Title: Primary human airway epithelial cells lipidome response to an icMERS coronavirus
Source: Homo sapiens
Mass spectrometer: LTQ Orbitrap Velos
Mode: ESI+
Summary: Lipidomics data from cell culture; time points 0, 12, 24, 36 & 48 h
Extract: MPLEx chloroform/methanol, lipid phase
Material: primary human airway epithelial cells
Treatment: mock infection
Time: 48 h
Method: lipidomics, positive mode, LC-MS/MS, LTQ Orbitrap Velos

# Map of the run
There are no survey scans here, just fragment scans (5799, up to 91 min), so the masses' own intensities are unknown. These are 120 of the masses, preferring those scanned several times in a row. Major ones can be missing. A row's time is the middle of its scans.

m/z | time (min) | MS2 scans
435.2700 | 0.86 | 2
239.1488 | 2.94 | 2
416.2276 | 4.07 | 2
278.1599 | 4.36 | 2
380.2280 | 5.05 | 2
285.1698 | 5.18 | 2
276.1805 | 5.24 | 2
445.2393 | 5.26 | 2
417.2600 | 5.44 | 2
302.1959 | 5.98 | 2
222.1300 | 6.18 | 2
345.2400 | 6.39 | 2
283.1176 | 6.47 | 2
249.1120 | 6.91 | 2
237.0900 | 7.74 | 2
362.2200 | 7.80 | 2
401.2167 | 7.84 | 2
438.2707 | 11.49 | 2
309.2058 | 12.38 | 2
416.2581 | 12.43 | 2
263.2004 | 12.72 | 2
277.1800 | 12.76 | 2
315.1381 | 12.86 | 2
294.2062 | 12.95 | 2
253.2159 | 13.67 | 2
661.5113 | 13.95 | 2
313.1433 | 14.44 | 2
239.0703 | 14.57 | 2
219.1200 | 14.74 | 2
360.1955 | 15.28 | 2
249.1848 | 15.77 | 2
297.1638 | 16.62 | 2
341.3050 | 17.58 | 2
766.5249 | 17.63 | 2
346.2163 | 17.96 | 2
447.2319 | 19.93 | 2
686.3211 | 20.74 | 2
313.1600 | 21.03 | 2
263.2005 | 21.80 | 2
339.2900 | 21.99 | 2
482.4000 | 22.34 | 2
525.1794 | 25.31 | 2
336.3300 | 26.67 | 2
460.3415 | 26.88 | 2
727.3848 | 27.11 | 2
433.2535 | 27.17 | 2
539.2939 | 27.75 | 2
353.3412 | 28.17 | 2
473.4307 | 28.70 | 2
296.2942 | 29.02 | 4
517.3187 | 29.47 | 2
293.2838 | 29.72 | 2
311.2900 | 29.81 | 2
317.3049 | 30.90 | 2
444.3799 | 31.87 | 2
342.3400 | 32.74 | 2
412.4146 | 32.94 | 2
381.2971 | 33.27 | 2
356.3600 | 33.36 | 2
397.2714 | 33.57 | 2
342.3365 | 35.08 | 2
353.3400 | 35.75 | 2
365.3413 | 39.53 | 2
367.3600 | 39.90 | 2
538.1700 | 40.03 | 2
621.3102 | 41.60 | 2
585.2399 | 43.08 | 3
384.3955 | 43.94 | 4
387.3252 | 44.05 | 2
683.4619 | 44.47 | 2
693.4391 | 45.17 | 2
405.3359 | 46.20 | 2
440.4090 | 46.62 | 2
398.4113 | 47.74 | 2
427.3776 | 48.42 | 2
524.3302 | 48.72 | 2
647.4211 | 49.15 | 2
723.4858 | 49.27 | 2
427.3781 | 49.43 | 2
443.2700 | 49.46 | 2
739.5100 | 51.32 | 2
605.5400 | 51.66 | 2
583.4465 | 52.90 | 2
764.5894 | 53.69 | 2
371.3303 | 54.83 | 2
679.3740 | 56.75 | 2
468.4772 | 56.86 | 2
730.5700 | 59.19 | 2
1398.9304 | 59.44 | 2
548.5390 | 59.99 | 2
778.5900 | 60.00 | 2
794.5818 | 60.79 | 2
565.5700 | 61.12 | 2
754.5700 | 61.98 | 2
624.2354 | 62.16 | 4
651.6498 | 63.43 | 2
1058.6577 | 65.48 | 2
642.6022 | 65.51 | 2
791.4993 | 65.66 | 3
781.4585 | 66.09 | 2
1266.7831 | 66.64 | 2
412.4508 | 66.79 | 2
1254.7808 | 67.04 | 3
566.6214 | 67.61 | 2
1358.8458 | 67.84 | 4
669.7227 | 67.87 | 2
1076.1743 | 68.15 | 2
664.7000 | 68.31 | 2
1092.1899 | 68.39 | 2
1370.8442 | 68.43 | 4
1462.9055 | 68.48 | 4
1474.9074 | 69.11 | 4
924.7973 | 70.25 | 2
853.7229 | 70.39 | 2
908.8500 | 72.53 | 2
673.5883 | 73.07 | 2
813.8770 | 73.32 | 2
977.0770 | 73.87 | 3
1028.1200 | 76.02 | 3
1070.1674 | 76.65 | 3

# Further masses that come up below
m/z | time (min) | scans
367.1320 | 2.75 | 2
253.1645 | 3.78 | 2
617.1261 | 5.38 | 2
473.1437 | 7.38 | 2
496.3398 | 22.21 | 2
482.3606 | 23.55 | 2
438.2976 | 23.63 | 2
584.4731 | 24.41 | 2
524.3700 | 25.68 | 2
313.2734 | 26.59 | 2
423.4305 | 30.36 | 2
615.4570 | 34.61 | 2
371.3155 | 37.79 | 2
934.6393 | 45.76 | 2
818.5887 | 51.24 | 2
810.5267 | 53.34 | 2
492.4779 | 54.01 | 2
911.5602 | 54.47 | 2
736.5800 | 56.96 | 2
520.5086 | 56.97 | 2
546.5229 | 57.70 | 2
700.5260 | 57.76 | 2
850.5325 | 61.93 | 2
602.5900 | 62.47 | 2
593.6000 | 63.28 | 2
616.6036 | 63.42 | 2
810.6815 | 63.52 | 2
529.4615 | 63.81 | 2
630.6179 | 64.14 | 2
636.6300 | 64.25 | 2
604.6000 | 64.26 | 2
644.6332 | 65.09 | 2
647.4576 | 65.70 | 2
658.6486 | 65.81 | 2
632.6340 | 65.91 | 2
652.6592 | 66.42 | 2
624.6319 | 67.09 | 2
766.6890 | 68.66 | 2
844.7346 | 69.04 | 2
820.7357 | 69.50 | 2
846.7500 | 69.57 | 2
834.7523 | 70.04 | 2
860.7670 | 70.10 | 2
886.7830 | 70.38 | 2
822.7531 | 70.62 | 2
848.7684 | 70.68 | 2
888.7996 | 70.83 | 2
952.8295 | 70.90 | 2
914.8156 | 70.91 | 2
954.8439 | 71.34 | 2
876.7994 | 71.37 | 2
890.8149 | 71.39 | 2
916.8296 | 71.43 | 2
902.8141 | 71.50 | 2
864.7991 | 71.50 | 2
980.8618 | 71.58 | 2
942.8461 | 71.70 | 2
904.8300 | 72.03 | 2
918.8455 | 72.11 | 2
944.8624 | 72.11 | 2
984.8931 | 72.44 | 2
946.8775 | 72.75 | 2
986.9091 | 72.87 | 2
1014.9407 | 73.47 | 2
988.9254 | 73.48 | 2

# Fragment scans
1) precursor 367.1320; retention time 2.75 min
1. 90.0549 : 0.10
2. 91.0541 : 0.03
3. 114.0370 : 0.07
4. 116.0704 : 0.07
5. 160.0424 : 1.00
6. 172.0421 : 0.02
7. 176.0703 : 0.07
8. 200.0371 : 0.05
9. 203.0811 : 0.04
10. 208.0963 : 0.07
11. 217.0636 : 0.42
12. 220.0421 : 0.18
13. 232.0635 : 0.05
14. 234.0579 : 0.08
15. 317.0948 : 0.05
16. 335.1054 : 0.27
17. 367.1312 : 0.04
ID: Likely COC(=O)C(NC(=O)Cc1ccccc1)C1NC(C(=O)O)C(C)(C)S1 (C17H22N2O5S, [M+H]+).
Peak formulas, by exact mass:
  90.0549: C3H8NO2+
  114.0370: C5H8NS+
  116.0704: C5H10NO2+
  160.0424: C6H10NO2S+ (piece *C1NC(C(=O)O)C(C)(C)S1)
  176.0703: C10H10NO2+
  200.0371: C8H10NO3S+
  203.0811: C11H11N2O2+
  208.0963: C11H14NO3+ (piece *C(NC(=O)Cc1ccccc1)C(=O)OC)
  220.0421: C11H10NO2S+
  232.0635: C9H14NO4S+ (piece *C(C(=O)OC)C1NC(C(=O)O)C(C)(C)S1)
  234.0579: C12H12NO2S+
  317.0948: C16H17N2O3S+
  335.1054: C16H19N2O4S+
  367.1312: C17H23N2O5S+ precursor
Ranked candidates for C17H22N2O5S [M+H]+:
  COC(=O)C(NC(=O)Cc1ccccc1)C1NC(C(=O)O)C(C)(C)S1 0.72
  other 0.28

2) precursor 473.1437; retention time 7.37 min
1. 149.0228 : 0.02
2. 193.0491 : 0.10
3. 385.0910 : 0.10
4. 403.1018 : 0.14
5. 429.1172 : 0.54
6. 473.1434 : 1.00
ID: Tentatively O=C1OCCOCCOC(=O)c2cccc(c2)C(=O)OCCOCCOC(=O)c2cccc1c2 or a related isomer (C24H24O10, [M+H]+).
Peak formulas, by exact mass:
  149.0228: C8H5O3+
  193.0491: C10H9O4+
  385.0910: C20H17O8+
  403.1018: C20H19O9+
  429.1172: C22H21O9+
  473.1434: C24H25O10+ precursor

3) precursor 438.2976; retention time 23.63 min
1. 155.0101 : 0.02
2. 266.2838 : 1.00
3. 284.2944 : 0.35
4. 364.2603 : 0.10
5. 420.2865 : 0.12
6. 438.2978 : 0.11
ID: LPE O-16:1, C21H44NO6P, [M+H]+ (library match).
Peak formulas, by exact mass:
  155.0101: C3H8O5P+
  266.2838: C18H36N+
  284.2944: C18H38NO+
  364.2603: C18H39NO4P+
  420.2865: C21H43NO5P+
  438.2978: C21H45NO6P+ precursor

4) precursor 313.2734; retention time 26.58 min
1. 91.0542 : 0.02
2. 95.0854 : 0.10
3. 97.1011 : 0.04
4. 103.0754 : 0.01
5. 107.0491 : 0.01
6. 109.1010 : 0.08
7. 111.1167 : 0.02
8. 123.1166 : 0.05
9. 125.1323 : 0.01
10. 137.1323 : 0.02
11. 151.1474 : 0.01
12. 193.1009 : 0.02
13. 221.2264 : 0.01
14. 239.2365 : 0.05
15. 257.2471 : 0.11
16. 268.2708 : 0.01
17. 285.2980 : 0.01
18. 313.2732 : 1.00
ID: Probably MG 16:0, C19H38O4, as [M+H-H2O]+.
Peak formulas, by exact mass:
  91.0542: C7H7+
  95.0854: C7H11+
  97.1011: C7H13+
  103.0754: C5H11O2+
  107.0491: C7H7O+
  109.1010: C8H13+
  111.1167: C8H15+
  123.1166: C9H15+
  125.1323: C9H17+
  137.1323: C10H17+
  151.1474: C11H19+
  221.2264: C16H29+
  239.2365: C16H31O+
  257.2471: C16H33O2+
  313.2732: C19H37O3+ precursor

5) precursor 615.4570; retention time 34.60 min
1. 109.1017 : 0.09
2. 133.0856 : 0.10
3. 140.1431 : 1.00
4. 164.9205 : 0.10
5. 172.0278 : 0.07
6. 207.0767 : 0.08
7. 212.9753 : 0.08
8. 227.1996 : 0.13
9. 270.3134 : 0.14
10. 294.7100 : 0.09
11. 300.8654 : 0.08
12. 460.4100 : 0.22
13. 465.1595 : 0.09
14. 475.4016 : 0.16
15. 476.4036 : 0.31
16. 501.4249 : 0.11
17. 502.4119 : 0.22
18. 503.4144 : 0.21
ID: Probably HexCer 27:3;O2, C33H59NO8, as [M+NH4]+.
Peak formulas, by exact mass:
  109.1017: C8H13+
  140.1431: C9H18N+
  207.0767: C10H11N2O3+
  227.1996: C14H27O2+
  475.4016: C30H53NO3+•
  501.4249: C28H57N2O5+

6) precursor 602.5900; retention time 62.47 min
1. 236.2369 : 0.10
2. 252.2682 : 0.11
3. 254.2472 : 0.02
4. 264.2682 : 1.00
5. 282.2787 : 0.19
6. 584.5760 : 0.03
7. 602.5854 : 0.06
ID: Tentatively the lipid Cer 40:2;O2 (C40H77NO3, [M+H-H2O]+).
Peak formulas, by exact mass:
  236.2369: C16H30N+
  252.2682: C17H34N+
  264.2682: C18H34N+
  282.2787: C18H36NO+
  602.5854: C40H76NO2+ precursor

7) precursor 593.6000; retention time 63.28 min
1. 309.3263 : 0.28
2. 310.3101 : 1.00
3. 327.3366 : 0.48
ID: Likely CCCCCCCCCCCCCCCCCC(=O)NCCNC(=O)CCCCCCCCCCCCCCCCC or a close isomer (C38H76N2O2, [M+H]+). Likely class: Fatty Acyls.
Peak formulas, by exact mass:
  309.3263: C20H41N2+
  310.3101: C20H40NO+
  327.3366: C20H43N2O+

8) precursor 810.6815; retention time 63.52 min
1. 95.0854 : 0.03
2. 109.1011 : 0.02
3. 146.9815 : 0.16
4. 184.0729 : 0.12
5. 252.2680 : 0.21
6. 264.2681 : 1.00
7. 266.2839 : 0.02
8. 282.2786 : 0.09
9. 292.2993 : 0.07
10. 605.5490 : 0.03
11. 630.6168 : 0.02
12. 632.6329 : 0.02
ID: HexCer 18:1;O2/24:1, C48H91NO8, [M+H]+; hexosylceramide by its class-specific fragments.
Peak formulas, by exact mass:
  252.2680: C17H34N+
  264.2681: C18H34N+
  282.2786: C18H36NO+
  292.2993: C20H38N+

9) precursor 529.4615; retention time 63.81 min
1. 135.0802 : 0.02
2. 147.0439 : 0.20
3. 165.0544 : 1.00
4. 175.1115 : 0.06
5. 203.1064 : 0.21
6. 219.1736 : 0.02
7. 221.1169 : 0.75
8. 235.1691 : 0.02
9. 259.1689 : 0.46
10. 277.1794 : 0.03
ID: Tentatively CCCCCCCCCCCCCCCCCCOC(=O)C=Cc1cc(C(C)(C)C)c(O)c(C(C)(C)C)c1 or a related isomer (C35H60O3, [M+H]+).
Peak formulas, by exact mass:
  147.0439: C9H7O2+
  165.0544: C9H9O3+
  175.1115: C12H15O+
  203.1064: C13H15O2+
  221.1169: C13H17O3+
  259.1689: C17H23O2+

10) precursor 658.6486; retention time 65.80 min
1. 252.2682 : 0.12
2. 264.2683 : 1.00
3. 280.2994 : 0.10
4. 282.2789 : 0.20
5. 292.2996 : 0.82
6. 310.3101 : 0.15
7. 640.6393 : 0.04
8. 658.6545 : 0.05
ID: Cer 44:2;O2, C44H85NO3, [M+H-H2O]+; ceramide by its class-specific fragments.
Peak formulas, by exact mass:
  252.2682: C17H34N+
  264.2683: C18H34N+
  280.2994: C19H38N+
  282.2789: C18H36NO+
  292.2996: C20H38N+
  310.3101: C20H40NO+
  640.6393: C44H82NO+
  658.6545: C44H84NO2+ precursor

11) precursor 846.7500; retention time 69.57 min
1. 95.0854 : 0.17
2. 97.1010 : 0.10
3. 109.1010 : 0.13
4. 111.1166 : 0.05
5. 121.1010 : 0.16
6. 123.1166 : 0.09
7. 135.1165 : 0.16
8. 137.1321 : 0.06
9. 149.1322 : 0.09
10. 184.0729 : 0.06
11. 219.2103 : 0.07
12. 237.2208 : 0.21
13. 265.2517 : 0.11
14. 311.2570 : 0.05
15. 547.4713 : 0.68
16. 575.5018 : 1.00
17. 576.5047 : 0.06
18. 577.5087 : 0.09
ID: Level 3: TG 50:3 | C53H96O6 | [M+NH4]+.
Peak formulas, by exact mass:
  95.0854: C7H11+
  97.1010: C7H13+
  109.1010: C8H13+
  111.1166: C8H15+
  121.1010: C9H13+
  123.1166: C9H15+
  135.1165: C10H15+
  137.1321: C10H17+
  149.1322: C11H17+
  219.2103: C16H27+
  237.2208: C16H29O+
  265.2517: C18H33O+
  311.2570: C19H35O3+
  547.4713: C35H63O4+
  575.5018: C37H67O4+

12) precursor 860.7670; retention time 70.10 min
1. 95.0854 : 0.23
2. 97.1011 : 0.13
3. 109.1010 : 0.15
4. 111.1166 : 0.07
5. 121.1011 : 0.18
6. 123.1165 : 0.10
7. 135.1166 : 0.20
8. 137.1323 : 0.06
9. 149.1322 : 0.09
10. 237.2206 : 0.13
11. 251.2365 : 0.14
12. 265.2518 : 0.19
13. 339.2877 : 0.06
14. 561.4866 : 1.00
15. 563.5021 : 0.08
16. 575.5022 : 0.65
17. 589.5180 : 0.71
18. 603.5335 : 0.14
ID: [M+NH4]+ of TG 51:3, C54H98O6 (rule-based lipid annotation).
Peak formulas, by exact mass:
  95.0854: C7H11+
  97.1011: C7H13+
  109.1010: C8H13+
  111.1166: C8H15+
  121.1011: C9H13+
  123.1165: C9H15+
  135.1166: C10H15+
  137.1323: C10H17+
  149.1322: C11H17+
  237.2206: C16H29O+
  251.2365: C17H31O+
  265.2518: C18H33O+
  339.2877: C21H39O3+
  561.4866: C36H65O4+
  563.5021: C36H67O4+
  575.5022: C37H67O4+
  589.5180: C38H69O4+
  603.5335: C39H71O4+

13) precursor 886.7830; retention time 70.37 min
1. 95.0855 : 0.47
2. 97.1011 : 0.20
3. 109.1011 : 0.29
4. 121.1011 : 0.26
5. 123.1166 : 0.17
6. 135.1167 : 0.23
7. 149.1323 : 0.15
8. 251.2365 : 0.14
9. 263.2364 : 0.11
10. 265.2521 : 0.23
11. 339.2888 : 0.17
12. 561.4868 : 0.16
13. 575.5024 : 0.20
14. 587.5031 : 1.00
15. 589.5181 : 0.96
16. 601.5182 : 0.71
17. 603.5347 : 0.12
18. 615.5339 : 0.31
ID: [M+NH4]+ of TG 53:4, C56H100O6 (rule-based lipid annotation).
Peak formulas, by exact mass:
  95.0855: C7H11+
  97.1011: C7H13+
  109.1011: C8H13+
  121.1011: C9H13+
  123.1166: C9H15+
  135.1167: C10H15+
  149.1323: C11H17+
  251.2365: C17H31O+
  263.2364: C18H31O+
  265.2521: C18H33O+
  339.2888: C21H39O3+
  561.4868: C36H65O4+
  575.5024: C37H67O4+
  587.5031: C38H67O4+
  589.5181: C38H69O4+
  601.5182: C39H69O4+
  603.5347: C39H71O4+
  615.5339: C40H71O4+

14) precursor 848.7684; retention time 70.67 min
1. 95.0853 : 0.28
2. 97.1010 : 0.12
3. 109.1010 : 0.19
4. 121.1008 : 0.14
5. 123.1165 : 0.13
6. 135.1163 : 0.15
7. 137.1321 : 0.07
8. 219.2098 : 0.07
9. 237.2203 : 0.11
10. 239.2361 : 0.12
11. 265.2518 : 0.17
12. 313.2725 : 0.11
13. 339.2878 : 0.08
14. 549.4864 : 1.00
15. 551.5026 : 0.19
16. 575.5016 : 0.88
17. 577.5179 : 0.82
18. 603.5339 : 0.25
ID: [M+NH4]+ of TG 50:2, C53H98O6 (rule-based lipid annotation).
Peak formulas, by exact mass:
  95.0853: C7H11+
  97.1010: C7H13+
  109.1010: C8H13+
  121.1008: C9H13+
  123.1165: C9H15+
  135.1163: C10H15+
  137.1321: C10H17+
  219.2098: C16H27+
  237.2203: C16H29O+
  239.2361: C16H31O+
  265.2518: C18H33O+
  313.2725: C19H37O3+
  339.2878: C21H39O3+
  549.4864: C35H65O4+
  551.5026: C35H67O4+
  575.5016: C37H67O4+
  577.5179: C37H69O4+
  603.5339: C39H71O4+

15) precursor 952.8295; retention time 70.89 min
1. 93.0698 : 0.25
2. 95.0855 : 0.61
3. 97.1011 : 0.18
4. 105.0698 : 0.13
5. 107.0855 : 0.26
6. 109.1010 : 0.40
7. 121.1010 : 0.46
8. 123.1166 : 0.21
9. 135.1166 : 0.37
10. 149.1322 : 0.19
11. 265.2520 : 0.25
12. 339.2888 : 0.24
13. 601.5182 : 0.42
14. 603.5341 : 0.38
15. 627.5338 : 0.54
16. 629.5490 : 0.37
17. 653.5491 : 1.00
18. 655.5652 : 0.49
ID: [M+NH4]+ of TG 58:6, C61H106O6 (rule-based lipid annotation). Sum composition; the individual chains are not resolved.
Peak formulas, by exact mass:
  93.0698: C7H9+
  95.0855: C7H11+
  97.1011: C7H13+
  105.0698: C8H9+
  107.0855: C8H11+
  109.1010: C8H13+
  121.1010: C9H13+
  123.1166: C9H15+
  135.1166: C10H15+
  149.1322: C11H17+
  265.2520: C18H33O+
  339.2888: C21H39O3+
  601.5182: C39H69O4+
  603.5341: C39H71O4+
  627.5338: C41H71O4+
  629.5490: C41H73O4+
  653.5491: C43H73O4+
  655.5652: C43H75O4+

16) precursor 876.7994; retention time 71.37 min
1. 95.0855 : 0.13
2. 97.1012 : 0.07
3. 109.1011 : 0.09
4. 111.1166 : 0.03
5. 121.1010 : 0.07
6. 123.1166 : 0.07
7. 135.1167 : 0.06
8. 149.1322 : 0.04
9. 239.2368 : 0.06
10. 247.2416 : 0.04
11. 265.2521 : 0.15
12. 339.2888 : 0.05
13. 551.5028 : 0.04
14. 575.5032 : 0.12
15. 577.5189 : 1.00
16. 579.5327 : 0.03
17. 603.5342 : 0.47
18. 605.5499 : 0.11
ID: triacylglycerol; TG 52:2; C55H102O6; [M+NH4]+.
Peak formulas, by exact mass:
  95.0855: C7H11+
  97.1012: C7H13+
  109.1011: C8H13+
  121.1010: C9H13+
  123.1166: C9H15+
  135.1167: C10H15+
  239.2368: C16H31O+
  247.2416: C18H31+
  265.2521: C18H33O+
  339.2888: C21H39O3+
  551.5028: C35H67O4+
  575.5032: C37H67O4+
  577.5189: C37H69O4+
  603.5342: C39H71O4+
  605.5499: C39H73O4+

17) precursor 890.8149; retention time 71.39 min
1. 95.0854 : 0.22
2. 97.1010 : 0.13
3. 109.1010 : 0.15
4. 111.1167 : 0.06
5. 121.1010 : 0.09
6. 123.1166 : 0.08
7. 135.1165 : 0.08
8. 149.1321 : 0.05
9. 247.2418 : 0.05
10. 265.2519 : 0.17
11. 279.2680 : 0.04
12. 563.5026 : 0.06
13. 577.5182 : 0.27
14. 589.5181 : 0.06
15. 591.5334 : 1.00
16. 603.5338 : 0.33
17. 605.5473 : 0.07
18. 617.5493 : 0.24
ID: triacylglycerol; TG 53:2; C56H104O6; [M+NH4]+.
Peak formulas, by exact mass:
  95.0854: C7H11+
  97.1010: C7H13+
  109.1010: C8H13+
  111.1167: C8H15+
  121.1010: C9H13+
  123.1166: C9H15+
  135.1165: C10H15+
  149.1321: C11H17+
  247.2418: C18H31+
  265.2519: C18H33O+
  279.2680: C19H35O+
  563.5026: C36H67O4+
  577.5182: C37H69O4+
  589.5181: C38H69O4+
  591.5334: C38H71O4+
  603.5338: C39H71O4+
  605.5473: C39H73O4+
  617.5493: C40H73O4+

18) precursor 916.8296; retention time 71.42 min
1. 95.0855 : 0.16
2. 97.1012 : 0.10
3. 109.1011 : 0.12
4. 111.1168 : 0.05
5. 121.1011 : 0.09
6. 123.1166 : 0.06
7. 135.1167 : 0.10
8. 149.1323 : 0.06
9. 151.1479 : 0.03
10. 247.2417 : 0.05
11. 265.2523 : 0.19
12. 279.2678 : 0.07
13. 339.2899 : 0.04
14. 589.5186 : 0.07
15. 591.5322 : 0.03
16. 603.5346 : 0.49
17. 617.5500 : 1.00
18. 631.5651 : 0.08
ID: Level 3: TG 55:3 | C58H106O6 | [M+NH4]+.
Peak formulas, by exact mass:
  95.0855: C7H11+
  97.1012: C7H13+
  109.1011: C8H13+
  111.1168: C8H15+
  121.1011: C9H13+
  123.1166: C9H15+
  135.1167: C10H15+
  149.1323: C11H17+
  247.2417: C18H31+
  265.2523: C18H33O+
  279.2678: C19H35O+
  339.2899: C21H39O3+
  589.5186: C38H69O4+
  603.5346: C39H71O4+
  617.5500: C40H73O4+
  631.5651: C41H75O4+

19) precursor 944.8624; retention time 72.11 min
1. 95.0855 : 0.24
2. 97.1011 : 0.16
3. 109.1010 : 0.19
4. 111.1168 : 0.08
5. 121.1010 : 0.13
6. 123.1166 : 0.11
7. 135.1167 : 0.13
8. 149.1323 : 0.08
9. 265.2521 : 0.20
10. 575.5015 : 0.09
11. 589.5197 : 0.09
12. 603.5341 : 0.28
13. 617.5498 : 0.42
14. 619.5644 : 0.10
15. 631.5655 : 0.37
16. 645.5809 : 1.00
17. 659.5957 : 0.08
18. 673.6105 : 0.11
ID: [M+NH4]+ of TG 57:3, C60H110O6 (rule-based lipid annotation).
Peak formulas, by exact mass:
  95.0855: C7H11+
  97.1011: C7H13+
  109.1010: C8H13+
  111.1168: C8H15+
  121.1010: C9H13+
  123.1166: C9H15+
  135.1167: C10H15+
  149.1323: C11H17+
  265.2521: C18H33O+
  575.5015: C37H67O4+
  589.5197: C38H69O4+
  603.5341: C39H71O4+
  617.5498: C40H73O4+
  619.5644: C40H75O4+
  631.5655: C41H75O4+
  645.5809: C42H77O4+
  659.5957: C43H79O4+
  673.6105: C44H81O4+

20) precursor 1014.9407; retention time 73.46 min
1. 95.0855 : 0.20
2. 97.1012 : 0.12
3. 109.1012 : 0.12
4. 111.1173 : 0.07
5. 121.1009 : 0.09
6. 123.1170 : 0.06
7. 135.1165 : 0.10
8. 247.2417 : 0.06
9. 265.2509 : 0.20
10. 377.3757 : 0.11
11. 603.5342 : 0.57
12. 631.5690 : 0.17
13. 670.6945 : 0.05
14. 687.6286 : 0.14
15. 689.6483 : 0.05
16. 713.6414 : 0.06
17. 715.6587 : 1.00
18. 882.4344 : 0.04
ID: [M+NH4]+ of TG 62:3, C65H120O6 (rule-based lipid annotation).
Peak formulas, by exact mass:
  95.0855: C7H11+
  97.1012: C7H13+
  109.1012: C8H13+
  111.1173: C8H15+
  121.1009: C9H13+
  123.1170: C9H15+
  135.1165: C10H15+
  247.2417: C18H31+
  265.2509: C18H33O+
  377.3757: C26H49O+
  603.5342: C39H71O4+
  687.6286: C45H83O4+
  713.6414: C47H85O4+
  715.6587: C47H87O4+

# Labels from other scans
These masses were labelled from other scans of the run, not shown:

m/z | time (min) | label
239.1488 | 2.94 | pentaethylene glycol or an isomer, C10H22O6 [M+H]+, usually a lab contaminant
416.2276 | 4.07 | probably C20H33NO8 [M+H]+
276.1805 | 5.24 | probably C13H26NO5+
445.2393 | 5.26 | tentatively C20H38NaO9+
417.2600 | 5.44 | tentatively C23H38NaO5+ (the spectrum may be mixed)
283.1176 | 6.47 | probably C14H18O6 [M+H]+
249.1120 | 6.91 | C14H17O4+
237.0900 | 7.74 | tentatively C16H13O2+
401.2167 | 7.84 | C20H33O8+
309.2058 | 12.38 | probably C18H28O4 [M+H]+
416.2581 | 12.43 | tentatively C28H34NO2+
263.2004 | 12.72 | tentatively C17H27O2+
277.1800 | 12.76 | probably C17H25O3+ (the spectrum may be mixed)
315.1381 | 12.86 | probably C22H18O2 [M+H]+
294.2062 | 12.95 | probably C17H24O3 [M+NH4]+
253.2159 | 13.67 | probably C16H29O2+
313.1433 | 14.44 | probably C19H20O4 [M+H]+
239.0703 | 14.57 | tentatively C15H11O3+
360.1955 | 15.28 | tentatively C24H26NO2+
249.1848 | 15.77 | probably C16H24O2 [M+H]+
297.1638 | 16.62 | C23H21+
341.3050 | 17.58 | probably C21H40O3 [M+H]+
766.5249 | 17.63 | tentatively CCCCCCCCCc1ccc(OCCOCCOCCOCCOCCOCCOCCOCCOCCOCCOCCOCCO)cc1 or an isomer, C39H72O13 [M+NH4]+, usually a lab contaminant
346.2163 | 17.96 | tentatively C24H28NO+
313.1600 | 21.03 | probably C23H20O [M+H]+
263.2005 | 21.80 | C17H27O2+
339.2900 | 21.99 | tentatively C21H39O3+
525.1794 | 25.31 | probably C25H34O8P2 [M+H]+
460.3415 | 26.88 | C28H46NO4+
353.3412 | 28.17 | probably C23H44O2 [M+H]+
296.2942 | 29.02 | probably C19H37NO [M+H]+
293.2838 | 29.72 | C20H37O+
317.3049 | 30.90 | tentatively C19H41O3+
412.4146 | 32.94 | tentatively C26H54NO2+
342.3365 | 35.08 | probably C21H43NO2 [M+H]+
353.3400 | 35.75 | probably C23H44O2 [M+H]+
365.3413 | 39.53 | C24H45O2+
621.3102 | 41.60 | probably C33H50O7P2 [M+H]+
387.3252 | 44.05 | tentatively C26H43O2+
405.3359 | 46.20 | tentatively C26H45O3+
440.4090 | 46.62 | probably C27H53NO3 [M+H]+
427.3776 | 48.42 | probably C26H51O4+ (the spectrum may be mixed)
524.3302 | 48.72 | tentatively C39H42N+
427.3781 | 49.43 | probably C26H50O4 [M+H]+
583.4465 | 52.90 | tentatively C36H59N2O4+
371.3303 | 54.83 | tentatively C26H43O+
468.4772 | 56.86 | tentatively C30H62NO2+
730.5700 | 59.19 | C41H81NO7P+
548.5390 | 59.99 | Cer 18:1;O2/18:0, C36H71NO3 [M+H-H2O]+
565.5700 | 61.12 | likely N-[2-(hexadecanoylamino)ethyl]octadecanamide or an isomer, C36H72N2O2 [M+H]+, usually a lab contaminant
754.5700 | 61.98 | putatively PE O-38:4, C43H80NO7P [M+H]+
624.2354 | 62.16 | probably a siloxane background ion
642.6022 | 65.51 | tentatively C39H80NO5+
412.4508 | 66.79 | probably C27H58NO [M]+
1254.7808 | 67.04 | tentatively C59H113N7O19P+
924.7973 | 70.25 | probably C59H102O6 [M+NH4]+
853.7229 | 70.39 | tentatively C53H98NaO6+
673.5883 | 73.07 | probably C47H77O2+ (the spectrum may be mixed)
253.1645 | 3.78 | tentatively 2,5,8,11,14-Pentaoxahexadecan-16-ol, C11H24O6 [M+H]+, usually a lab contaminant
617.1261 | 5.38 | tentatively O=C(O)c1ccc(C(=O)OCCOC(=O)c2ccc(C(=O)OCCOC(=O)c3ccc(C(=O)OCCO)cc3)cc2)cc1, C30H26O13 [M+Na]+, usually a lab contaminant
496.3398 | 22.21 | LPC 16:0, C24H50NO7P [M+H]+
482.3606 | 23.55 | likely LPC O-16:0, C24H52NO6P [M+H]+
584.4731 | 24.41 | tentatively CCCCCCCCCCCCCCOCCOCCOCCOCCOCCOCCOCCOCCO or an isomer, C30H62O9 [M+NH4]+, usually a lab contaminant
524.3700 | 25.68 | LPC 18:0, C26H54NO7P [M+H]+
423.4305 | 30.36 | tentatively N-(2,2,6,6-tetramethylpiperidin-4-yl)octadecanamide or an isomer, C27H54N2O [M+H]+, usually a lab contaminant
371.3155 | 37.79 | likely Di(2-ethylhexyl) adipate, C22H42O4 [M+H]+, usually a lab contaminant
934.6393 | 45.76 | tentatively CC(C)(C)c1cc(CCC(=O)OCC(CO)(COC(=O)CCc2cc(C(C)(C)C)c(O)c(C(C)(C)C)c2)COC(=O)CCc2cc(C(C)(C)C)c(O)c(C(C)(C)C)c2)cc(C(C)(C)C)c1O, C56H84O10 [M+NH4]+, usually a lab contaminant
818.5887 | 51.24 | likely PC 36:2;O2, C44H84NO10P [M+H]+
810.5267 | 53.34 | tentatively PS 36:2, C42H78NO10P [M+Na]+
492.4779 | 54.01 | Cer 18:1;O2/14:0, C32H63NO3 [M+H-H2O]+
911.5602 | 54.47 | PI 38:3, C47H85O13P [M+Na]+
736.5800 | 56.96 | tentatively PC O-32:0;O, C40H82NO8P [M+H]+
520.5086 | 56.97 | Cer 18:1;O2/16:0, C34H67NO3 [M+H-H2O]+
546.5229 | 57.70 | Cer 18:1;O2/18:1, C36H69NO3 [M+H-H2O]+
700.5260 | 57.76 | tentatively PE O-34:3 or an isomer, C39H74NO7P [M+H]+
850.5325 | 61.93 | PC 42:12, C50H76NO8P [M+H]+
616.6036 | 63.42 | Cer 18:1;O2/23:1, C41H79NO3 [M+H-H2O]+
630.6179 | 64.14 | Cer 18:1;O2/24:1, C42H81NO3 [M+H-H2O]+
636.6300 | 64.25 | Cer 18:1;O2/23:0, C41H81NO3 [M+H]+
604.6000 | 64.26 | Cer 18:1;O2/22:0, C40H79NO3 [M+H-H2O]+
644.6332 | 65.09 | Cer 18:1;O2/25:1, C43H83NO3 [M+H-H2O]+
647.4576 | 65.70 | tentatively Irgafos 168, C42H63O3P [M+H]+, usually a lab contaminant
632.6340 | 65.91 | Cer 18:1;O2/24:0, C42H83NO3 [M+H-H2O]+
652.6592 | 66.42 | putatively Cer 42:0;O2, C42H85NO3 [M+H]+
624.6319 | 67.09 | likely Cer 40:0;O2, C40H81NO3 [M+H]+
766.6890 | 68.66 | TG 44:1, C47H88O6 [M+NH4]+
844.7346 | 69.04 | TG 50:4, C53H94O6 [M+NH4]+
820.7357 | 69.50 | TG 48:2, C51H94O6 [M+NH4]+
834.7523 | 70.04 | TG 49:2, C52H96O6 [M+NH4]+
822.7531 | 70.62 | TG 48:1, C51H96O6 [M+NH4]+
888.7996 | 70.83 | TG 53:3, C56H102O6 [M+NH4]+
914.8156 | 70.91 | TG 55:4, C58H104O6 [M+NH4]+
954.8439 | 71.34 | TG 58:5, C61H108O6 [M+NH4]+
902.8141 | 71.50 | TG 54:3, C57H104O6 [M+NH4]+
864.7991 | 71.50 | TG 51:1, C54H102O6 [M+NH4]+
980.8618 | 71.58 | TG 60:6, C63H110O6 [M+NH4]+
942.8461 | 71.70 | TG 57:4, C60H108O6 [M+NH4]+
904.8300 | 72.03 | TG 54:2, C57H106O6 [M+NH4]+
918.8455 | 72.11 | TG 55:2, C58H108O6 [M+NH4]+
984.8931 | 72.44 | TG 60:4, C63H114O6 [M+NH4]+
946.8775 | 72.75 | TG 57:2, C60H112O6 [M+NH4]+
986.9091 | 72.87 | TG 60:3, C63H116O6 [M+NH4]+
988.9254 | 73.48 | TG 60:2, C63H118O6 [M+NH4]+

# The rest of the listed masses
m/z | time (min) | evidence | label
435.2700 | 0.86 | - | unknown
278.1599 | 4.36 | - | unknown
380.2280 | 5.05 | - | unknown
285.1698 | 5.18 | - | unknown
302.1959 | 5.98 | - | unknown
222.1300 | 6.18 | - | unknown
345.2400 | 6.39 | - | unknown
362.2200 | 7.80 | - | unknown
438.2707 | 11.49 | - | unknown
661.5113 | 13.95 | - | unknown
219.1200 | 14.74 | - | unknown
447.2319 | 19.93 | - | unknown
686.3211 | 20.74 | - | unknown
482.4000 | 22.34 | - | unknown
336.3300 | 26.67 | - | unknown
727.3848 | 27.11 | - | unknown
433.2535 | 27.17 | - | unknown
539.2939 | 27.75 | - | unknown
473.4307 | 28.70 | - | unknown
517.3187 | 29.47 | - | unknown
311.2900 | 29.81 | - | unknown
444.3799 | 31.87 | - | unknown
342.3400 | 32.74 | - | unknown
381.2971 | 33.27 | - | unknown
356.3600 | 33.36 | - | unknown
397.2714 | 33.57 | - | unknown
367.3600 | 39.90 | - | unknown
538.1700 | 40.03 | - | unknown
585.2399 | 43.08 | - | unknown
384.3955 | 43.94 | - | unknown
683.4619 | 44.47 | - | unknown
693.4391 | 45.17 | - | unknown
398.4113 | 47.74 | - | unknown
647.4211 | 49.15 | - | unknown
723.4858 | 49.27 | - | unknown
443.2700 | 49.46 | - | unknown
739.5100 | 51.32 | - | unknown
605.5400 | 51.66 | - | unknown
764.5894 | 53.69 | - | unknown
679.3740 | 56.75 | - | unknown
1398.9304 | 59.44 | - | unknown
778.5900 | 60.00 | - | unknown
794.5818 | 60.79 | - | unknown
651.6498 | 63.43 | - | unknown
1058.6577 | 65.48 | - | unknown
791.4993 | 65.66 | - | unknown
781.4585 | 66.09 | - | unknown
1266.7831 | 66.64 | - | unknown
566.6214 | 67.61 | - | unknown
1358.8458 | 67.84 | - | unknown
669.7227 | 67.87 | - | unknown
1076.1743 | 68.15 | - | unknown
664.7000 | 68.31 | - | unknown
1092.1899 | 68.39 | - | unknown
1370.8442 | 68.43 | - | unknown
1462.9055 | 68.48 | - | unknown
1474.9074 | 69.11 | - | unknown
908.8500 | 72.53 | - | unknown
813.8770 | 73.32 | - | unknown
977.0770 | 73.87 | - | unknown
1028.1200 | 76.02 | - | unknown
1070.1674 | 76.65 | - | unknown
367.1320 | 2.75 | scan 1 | likely COC(=O)C(NC(=O)Cc1ccccc1)C1NC(C(=O)O)C(C)(C)S1, C17H22N2O5S [M+H]+
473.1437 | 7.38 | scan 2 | tentatively O=C1OCCOCCOC(=O)c2cccc(c2)C(=O)OCCOCCOC(=O)c2cccc1c2 or an isomer, C24H24O10 [M+H]+, usually a lab contaminant
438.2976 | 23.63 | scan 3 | putatively LPE O-16:1, C21H44NO6P [M+H]+
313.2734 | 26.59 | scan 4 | likely MG 16:0, C19H38O4 [M+H-H2O]+
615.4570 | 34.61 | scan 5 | likely HexCer 27:3;O2, C33H59NO8 [M+NH4]+
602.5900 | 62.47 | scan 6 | tentatively Cer 40:2;O2, C40H77NO3 [M+H-H2O]+
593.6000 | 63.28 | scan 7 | likely CCCCCCCCCCCCCCCCCC(=O)NCCNC(=O)CCCCCCCCCCCCCCCCC or an isomer, C38H76N2O2 [M+H]+, usually a lab contaminant
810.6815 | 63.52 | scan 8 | HexCer 18:1;O2/24:1, C48H91NO8 [M+H]+
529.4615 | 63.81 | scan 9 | tentatively CCCCCCCCCCCCCCCCCCOC(=O)C=Cc1cc(C(C)(C)C)c(O)c(C(C)(C)C)c1 or an isomer, C35H60O3 [M+H]+, usually a lab contaminant
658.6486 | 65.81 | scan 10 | Cer 44:2;O2, C44H85NO3 [M+H-H2O]+
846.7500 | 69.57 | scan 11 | TG 50:3, C53H96O6 [M+NH4]+
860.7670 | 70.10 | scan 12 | TG 51:3, C54H98O6 [M+NH4]+
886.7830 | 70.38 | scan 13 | TG 53:4, C56H100O6 [M+NH4]+
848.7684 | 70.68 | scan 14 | TG 50:2, C53H98O6 [M+NH4]+
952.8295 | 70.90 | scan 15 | TG 58:6, C61H106O6 [M+NH4]+
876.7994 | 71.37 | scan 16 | TG 52:2, C55H102O6 [M+NH4]+
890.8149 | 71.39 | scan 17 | TG 53:2, C56H104O6 [M+NH4]+
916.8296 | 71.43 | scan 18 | TG 55:3, C58H106O6 [M+NH4]+
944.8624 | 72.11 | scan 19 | TG 57:3, C60H110O6 [M+NH4]+
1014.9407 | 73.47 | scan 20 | TG 62:3, C65H120O6 [M+NH4]+

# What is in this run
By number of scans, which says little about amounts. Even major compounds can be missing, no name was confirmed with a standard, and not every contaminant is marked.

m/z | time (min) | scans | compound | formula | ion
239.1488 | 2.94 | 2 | pentaethylene glycol or an isomer, usually a lab contaminant | C10H22O6 | [M+H]+
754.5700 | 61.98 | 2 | putatively PE O-38:4 | C43H80NO7P | [M+H]+
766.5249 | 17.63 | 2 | tentatively CCCCCCCCCc1ccc(OCCOCCOCCOCCOCCOCCOCCOCCOCCOCCOCCOCCO)cc1 or an isomer, usually a lab contaminant | C39H72O13 | [M+NH4]+
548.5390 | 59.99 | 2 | Cer 18:1;O2/18:0 | C36H71NO3 | [M+H-H2O]+
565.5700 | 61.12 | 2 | likely N-[2-(hexadecanoylamino)ethyl]octadecanamide or an isomer, usually a lab contaminant | C36H72N2O2 | [M+H]+
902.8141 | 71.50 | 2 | TG 54:3 | C57H104O6 | [M+NH4]+
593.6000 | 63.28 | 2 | likely CCCCCCCCCCCCCCCCCC(=O)NCCNC(=O)CCCCCCCCCCCCCCCCC or an isomer, usually a lab contaminant | C38H76N2O2 | [M+H]+
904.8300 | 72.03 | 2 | TG 54:2 | C57H106O6 | [M+NH4]+
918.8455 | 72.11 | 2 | TG 55:2 | C58H108O6 | [M+NH4]+
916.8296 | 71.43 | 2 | TG 55:3 | C58H106O6 | [M+NH4]+
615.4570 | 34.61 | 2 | likely HexCer 27:3;O2 | C33H59NO8 | [M+NH4]+
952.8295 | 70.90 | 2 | TG 58:6 | C61H106O6 | [M+NH4]+
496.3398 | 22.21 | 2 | LPC 16:0 | C24H50NO7P | [M+H]+
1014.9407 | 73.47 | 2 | TG 62:3 | C65H120O6 | [M+NH4]+
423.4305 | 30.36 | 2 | tentatively N-(2,2,6,6-tetramethylpiperidin-4-yl)octadecanamide or an isomer, usually a lab contaminant | C27H54N2O | [M+H]+
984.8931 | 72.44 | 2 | TG 60:4 | C63H114O6 | [M+NH4]+
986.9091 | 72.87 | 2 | TG 60:3 | C63H116O6 | [M+NH4]+
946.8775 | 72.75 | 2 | TG 57:2 | C60H112O6 | [M+NH4]+
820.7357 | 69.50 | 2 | TG 48:2 | C51H94O6 | [M+NH4]+
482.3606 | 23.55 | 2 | likely LPC O-16:0 | C24H52NO6P | [M+H]+
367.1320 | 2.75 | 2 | likely COC(=O)C(NC(=O)Cc1ccccc1)C1NC(C(=O)O)C(C)(C)S1 | C17H22N2O5S | [M+H]+
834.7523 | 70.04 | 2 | TG 49:2 | C52H96O6 | [M+NH4]+
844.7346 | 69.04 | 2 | TG 50:4 | C53H94O6 | [M+NH4]+
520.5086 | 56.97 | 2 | Cer 18:1;O2/16:0 | C34H67NO3 | [M+H-H2O]+
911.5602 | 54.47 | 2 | PI 38:3 | C47H85O13P | [M+Na]+
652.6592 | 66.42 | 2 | putatively Cer 42:0;O2 | C42H85NO3 | [M+H]+
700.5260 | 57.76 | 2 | tentatively PE O-34:3 or an isomer | C39H74NO7P | [M+H]+
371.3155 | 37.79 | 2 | likely Di(2-ethylhexyl) adipate, usually a lab contaminant | C22H42O4 | [M+H]+
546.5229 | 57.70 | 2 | Cer 18:1;O2/18:1 | C36H69NO3 | [M+H-H2O]+
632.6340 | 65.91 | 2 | Cer 18:1;O2/24:0 | C42H83NO3 | [M+H-H2O]+
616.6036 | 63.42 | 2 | Cer 18:1;O2/23:1 | C41H79NO3 | [M+H-H2O]+
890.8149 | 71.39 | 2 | TG 53:2 | C56H104O6 | [M+NH4]+
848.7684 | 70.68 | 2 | TG 50:2 | C53H98O6 | [M+NH4]+
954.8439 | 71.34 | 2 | TG 58:5 | C61H108O6 | [M+NH4]+
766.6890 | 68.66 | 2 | TG 44:1 | C47H88O6 | [M+NH4]+
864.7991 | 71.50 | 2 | TG 51:1 | C54H102O6 | [M+NH4]+
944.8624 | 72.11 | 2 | TG 57:3 | C60H110O6 | [M+NH4]+
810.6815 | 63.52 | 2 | HexCer 18:1;O2/24:1 | C48H91NO8 | [M+H]+
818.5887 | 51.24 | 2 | likely PC 36:2;O2 | C44H84NO10P | [M+H]+
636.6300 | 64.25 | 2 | Cer 18:1;O2/23:0 | C41H81NO3 | [M+H]+
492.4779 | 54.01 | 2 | Cer 18:1;O2/14:0 | C32H63NO3 | [M+H-H2O]+
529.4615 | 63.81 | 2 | tentatively CCCCCCCCCCCCCCCCCCOC(=O)C=Cc1cc(C(C)(C)C)c(O)c(C(C)(C)C)c1 or an isomer, usually a lab contaminant | C35H60O3 | [M+H]+
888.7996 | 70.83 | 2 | TG 53:3 | C56H102O6 | [M+NH4]+
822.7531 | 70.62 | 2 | TG 48:1 | C51H96O6 | [M+NH4]+
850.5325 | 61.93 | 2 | PC 42:12 | C50H76NO8P | [M+H]+
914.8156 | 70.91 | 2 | TG 55:4 | C58H104O6 | [M+NH4]+
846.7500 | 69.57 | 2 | TG 50:3 | C53H96O6 | [M+NH4]+
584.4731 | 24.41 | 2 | tentatively CCCCCCCCCCCCCCOCCOCCOCCOCCOCCOCCOCCOCCO or an isomer, usually a lab contaminant | C30H62O9 | [M+NH4]+
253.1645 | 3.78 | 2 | tentatively 2,5,8,11,14-Pentaoxahexadecan-16-ol, usually a lab contaminant | C11H24O6 | [M+H]+
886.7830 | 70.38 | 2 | TG 53:4 | C56H100O6 | [M+NH4]+
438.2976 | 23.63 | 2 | putatively LPE O-16:1 | C21H44NO6P | [M+H]+
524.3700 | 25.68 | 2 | LPC 18:0 | C26H54NO7P | [M+H]+
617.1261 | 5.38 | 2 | tentatively O=C(O)c1ccc(C(=O)OCCOC(=O)c2ccc(C(=O)OCCOC(=O)c3ccc(C(=O)OCCO)cc3)cc2)cc1, usually a lab contaminant | C30H26O13 | [M+Na]+
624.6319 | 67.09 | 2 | likely Cer 40:0;O2 | C40H81NO3 | [M+H]+
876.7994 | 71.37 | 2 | TG 52:2 | C55H102O6 | [M+NH4]+
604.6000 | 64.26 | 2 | Cer 18:1;O2/22:0 | C40H79NO3 | [M+H-H2O]+
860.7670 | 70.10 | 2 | TG 51:3 | C54H98O6 | [M+NH4]+
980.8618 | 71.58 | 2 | TG 60:6 | C63H110O6 | [M+NH4]+
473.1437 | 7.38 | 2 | tentatively O=C1OCCOCCOC(=O)c2cccc(c2)C(=O)OCCOCCOC(=O)c2cccc1c2 or an isomer, usually a lab contaminant | C24H24O10 | [M+H]+
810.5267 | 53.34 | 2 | tentatively PS 36:2 | C42H78NO10P | [M+Na]+
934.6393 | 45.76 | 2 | tentatively CC(C)(C)c1cc(CCC(=O)OCC(CO)(COC(=O)CCc2cc(C(C)(C)C)c(O)c(C(C)(C)C)c2)COC(=O)CCc2cc(C(C)(C)C)c(O)c(C(C)(C)C)c2)cc(C(C)(C)C)c1O, usually a lab contaminant | C56H84O10 | [M+NH4]+
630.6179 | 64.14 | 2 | Cer 18:1;O2/24:1 | C42H81NO3 | [M+H-H2O]+
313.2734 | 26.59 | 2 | likely MG 16:0 | C19H38O4 | [M+H-H2O]+
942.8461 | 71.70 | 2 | TG 57:4 | C60H108O6 | [M+NH4]+
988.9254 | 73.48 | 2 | TG 60:2 | C63H118O6 | [M+NH4]+
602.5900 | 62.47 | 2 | tentatively Cer 40:2;O2 | C40H77NO3 | [M+H-H2O]+
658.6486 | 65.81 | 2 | Cer 44:2;O2 | C44H85NO3 | [M+H-H2O]+
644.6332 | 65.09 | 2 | Cer 18:1;O2/25:1 | C43H83NO3 | [M+H-H2O]+
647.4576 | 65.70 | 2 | tentatively Irgafos 168, usually a lab contaminant | C42H63O3P | [M+H]+
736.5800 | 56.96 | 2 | tentatively PC O-32:0;O | C40H82NO8P | [M+H]+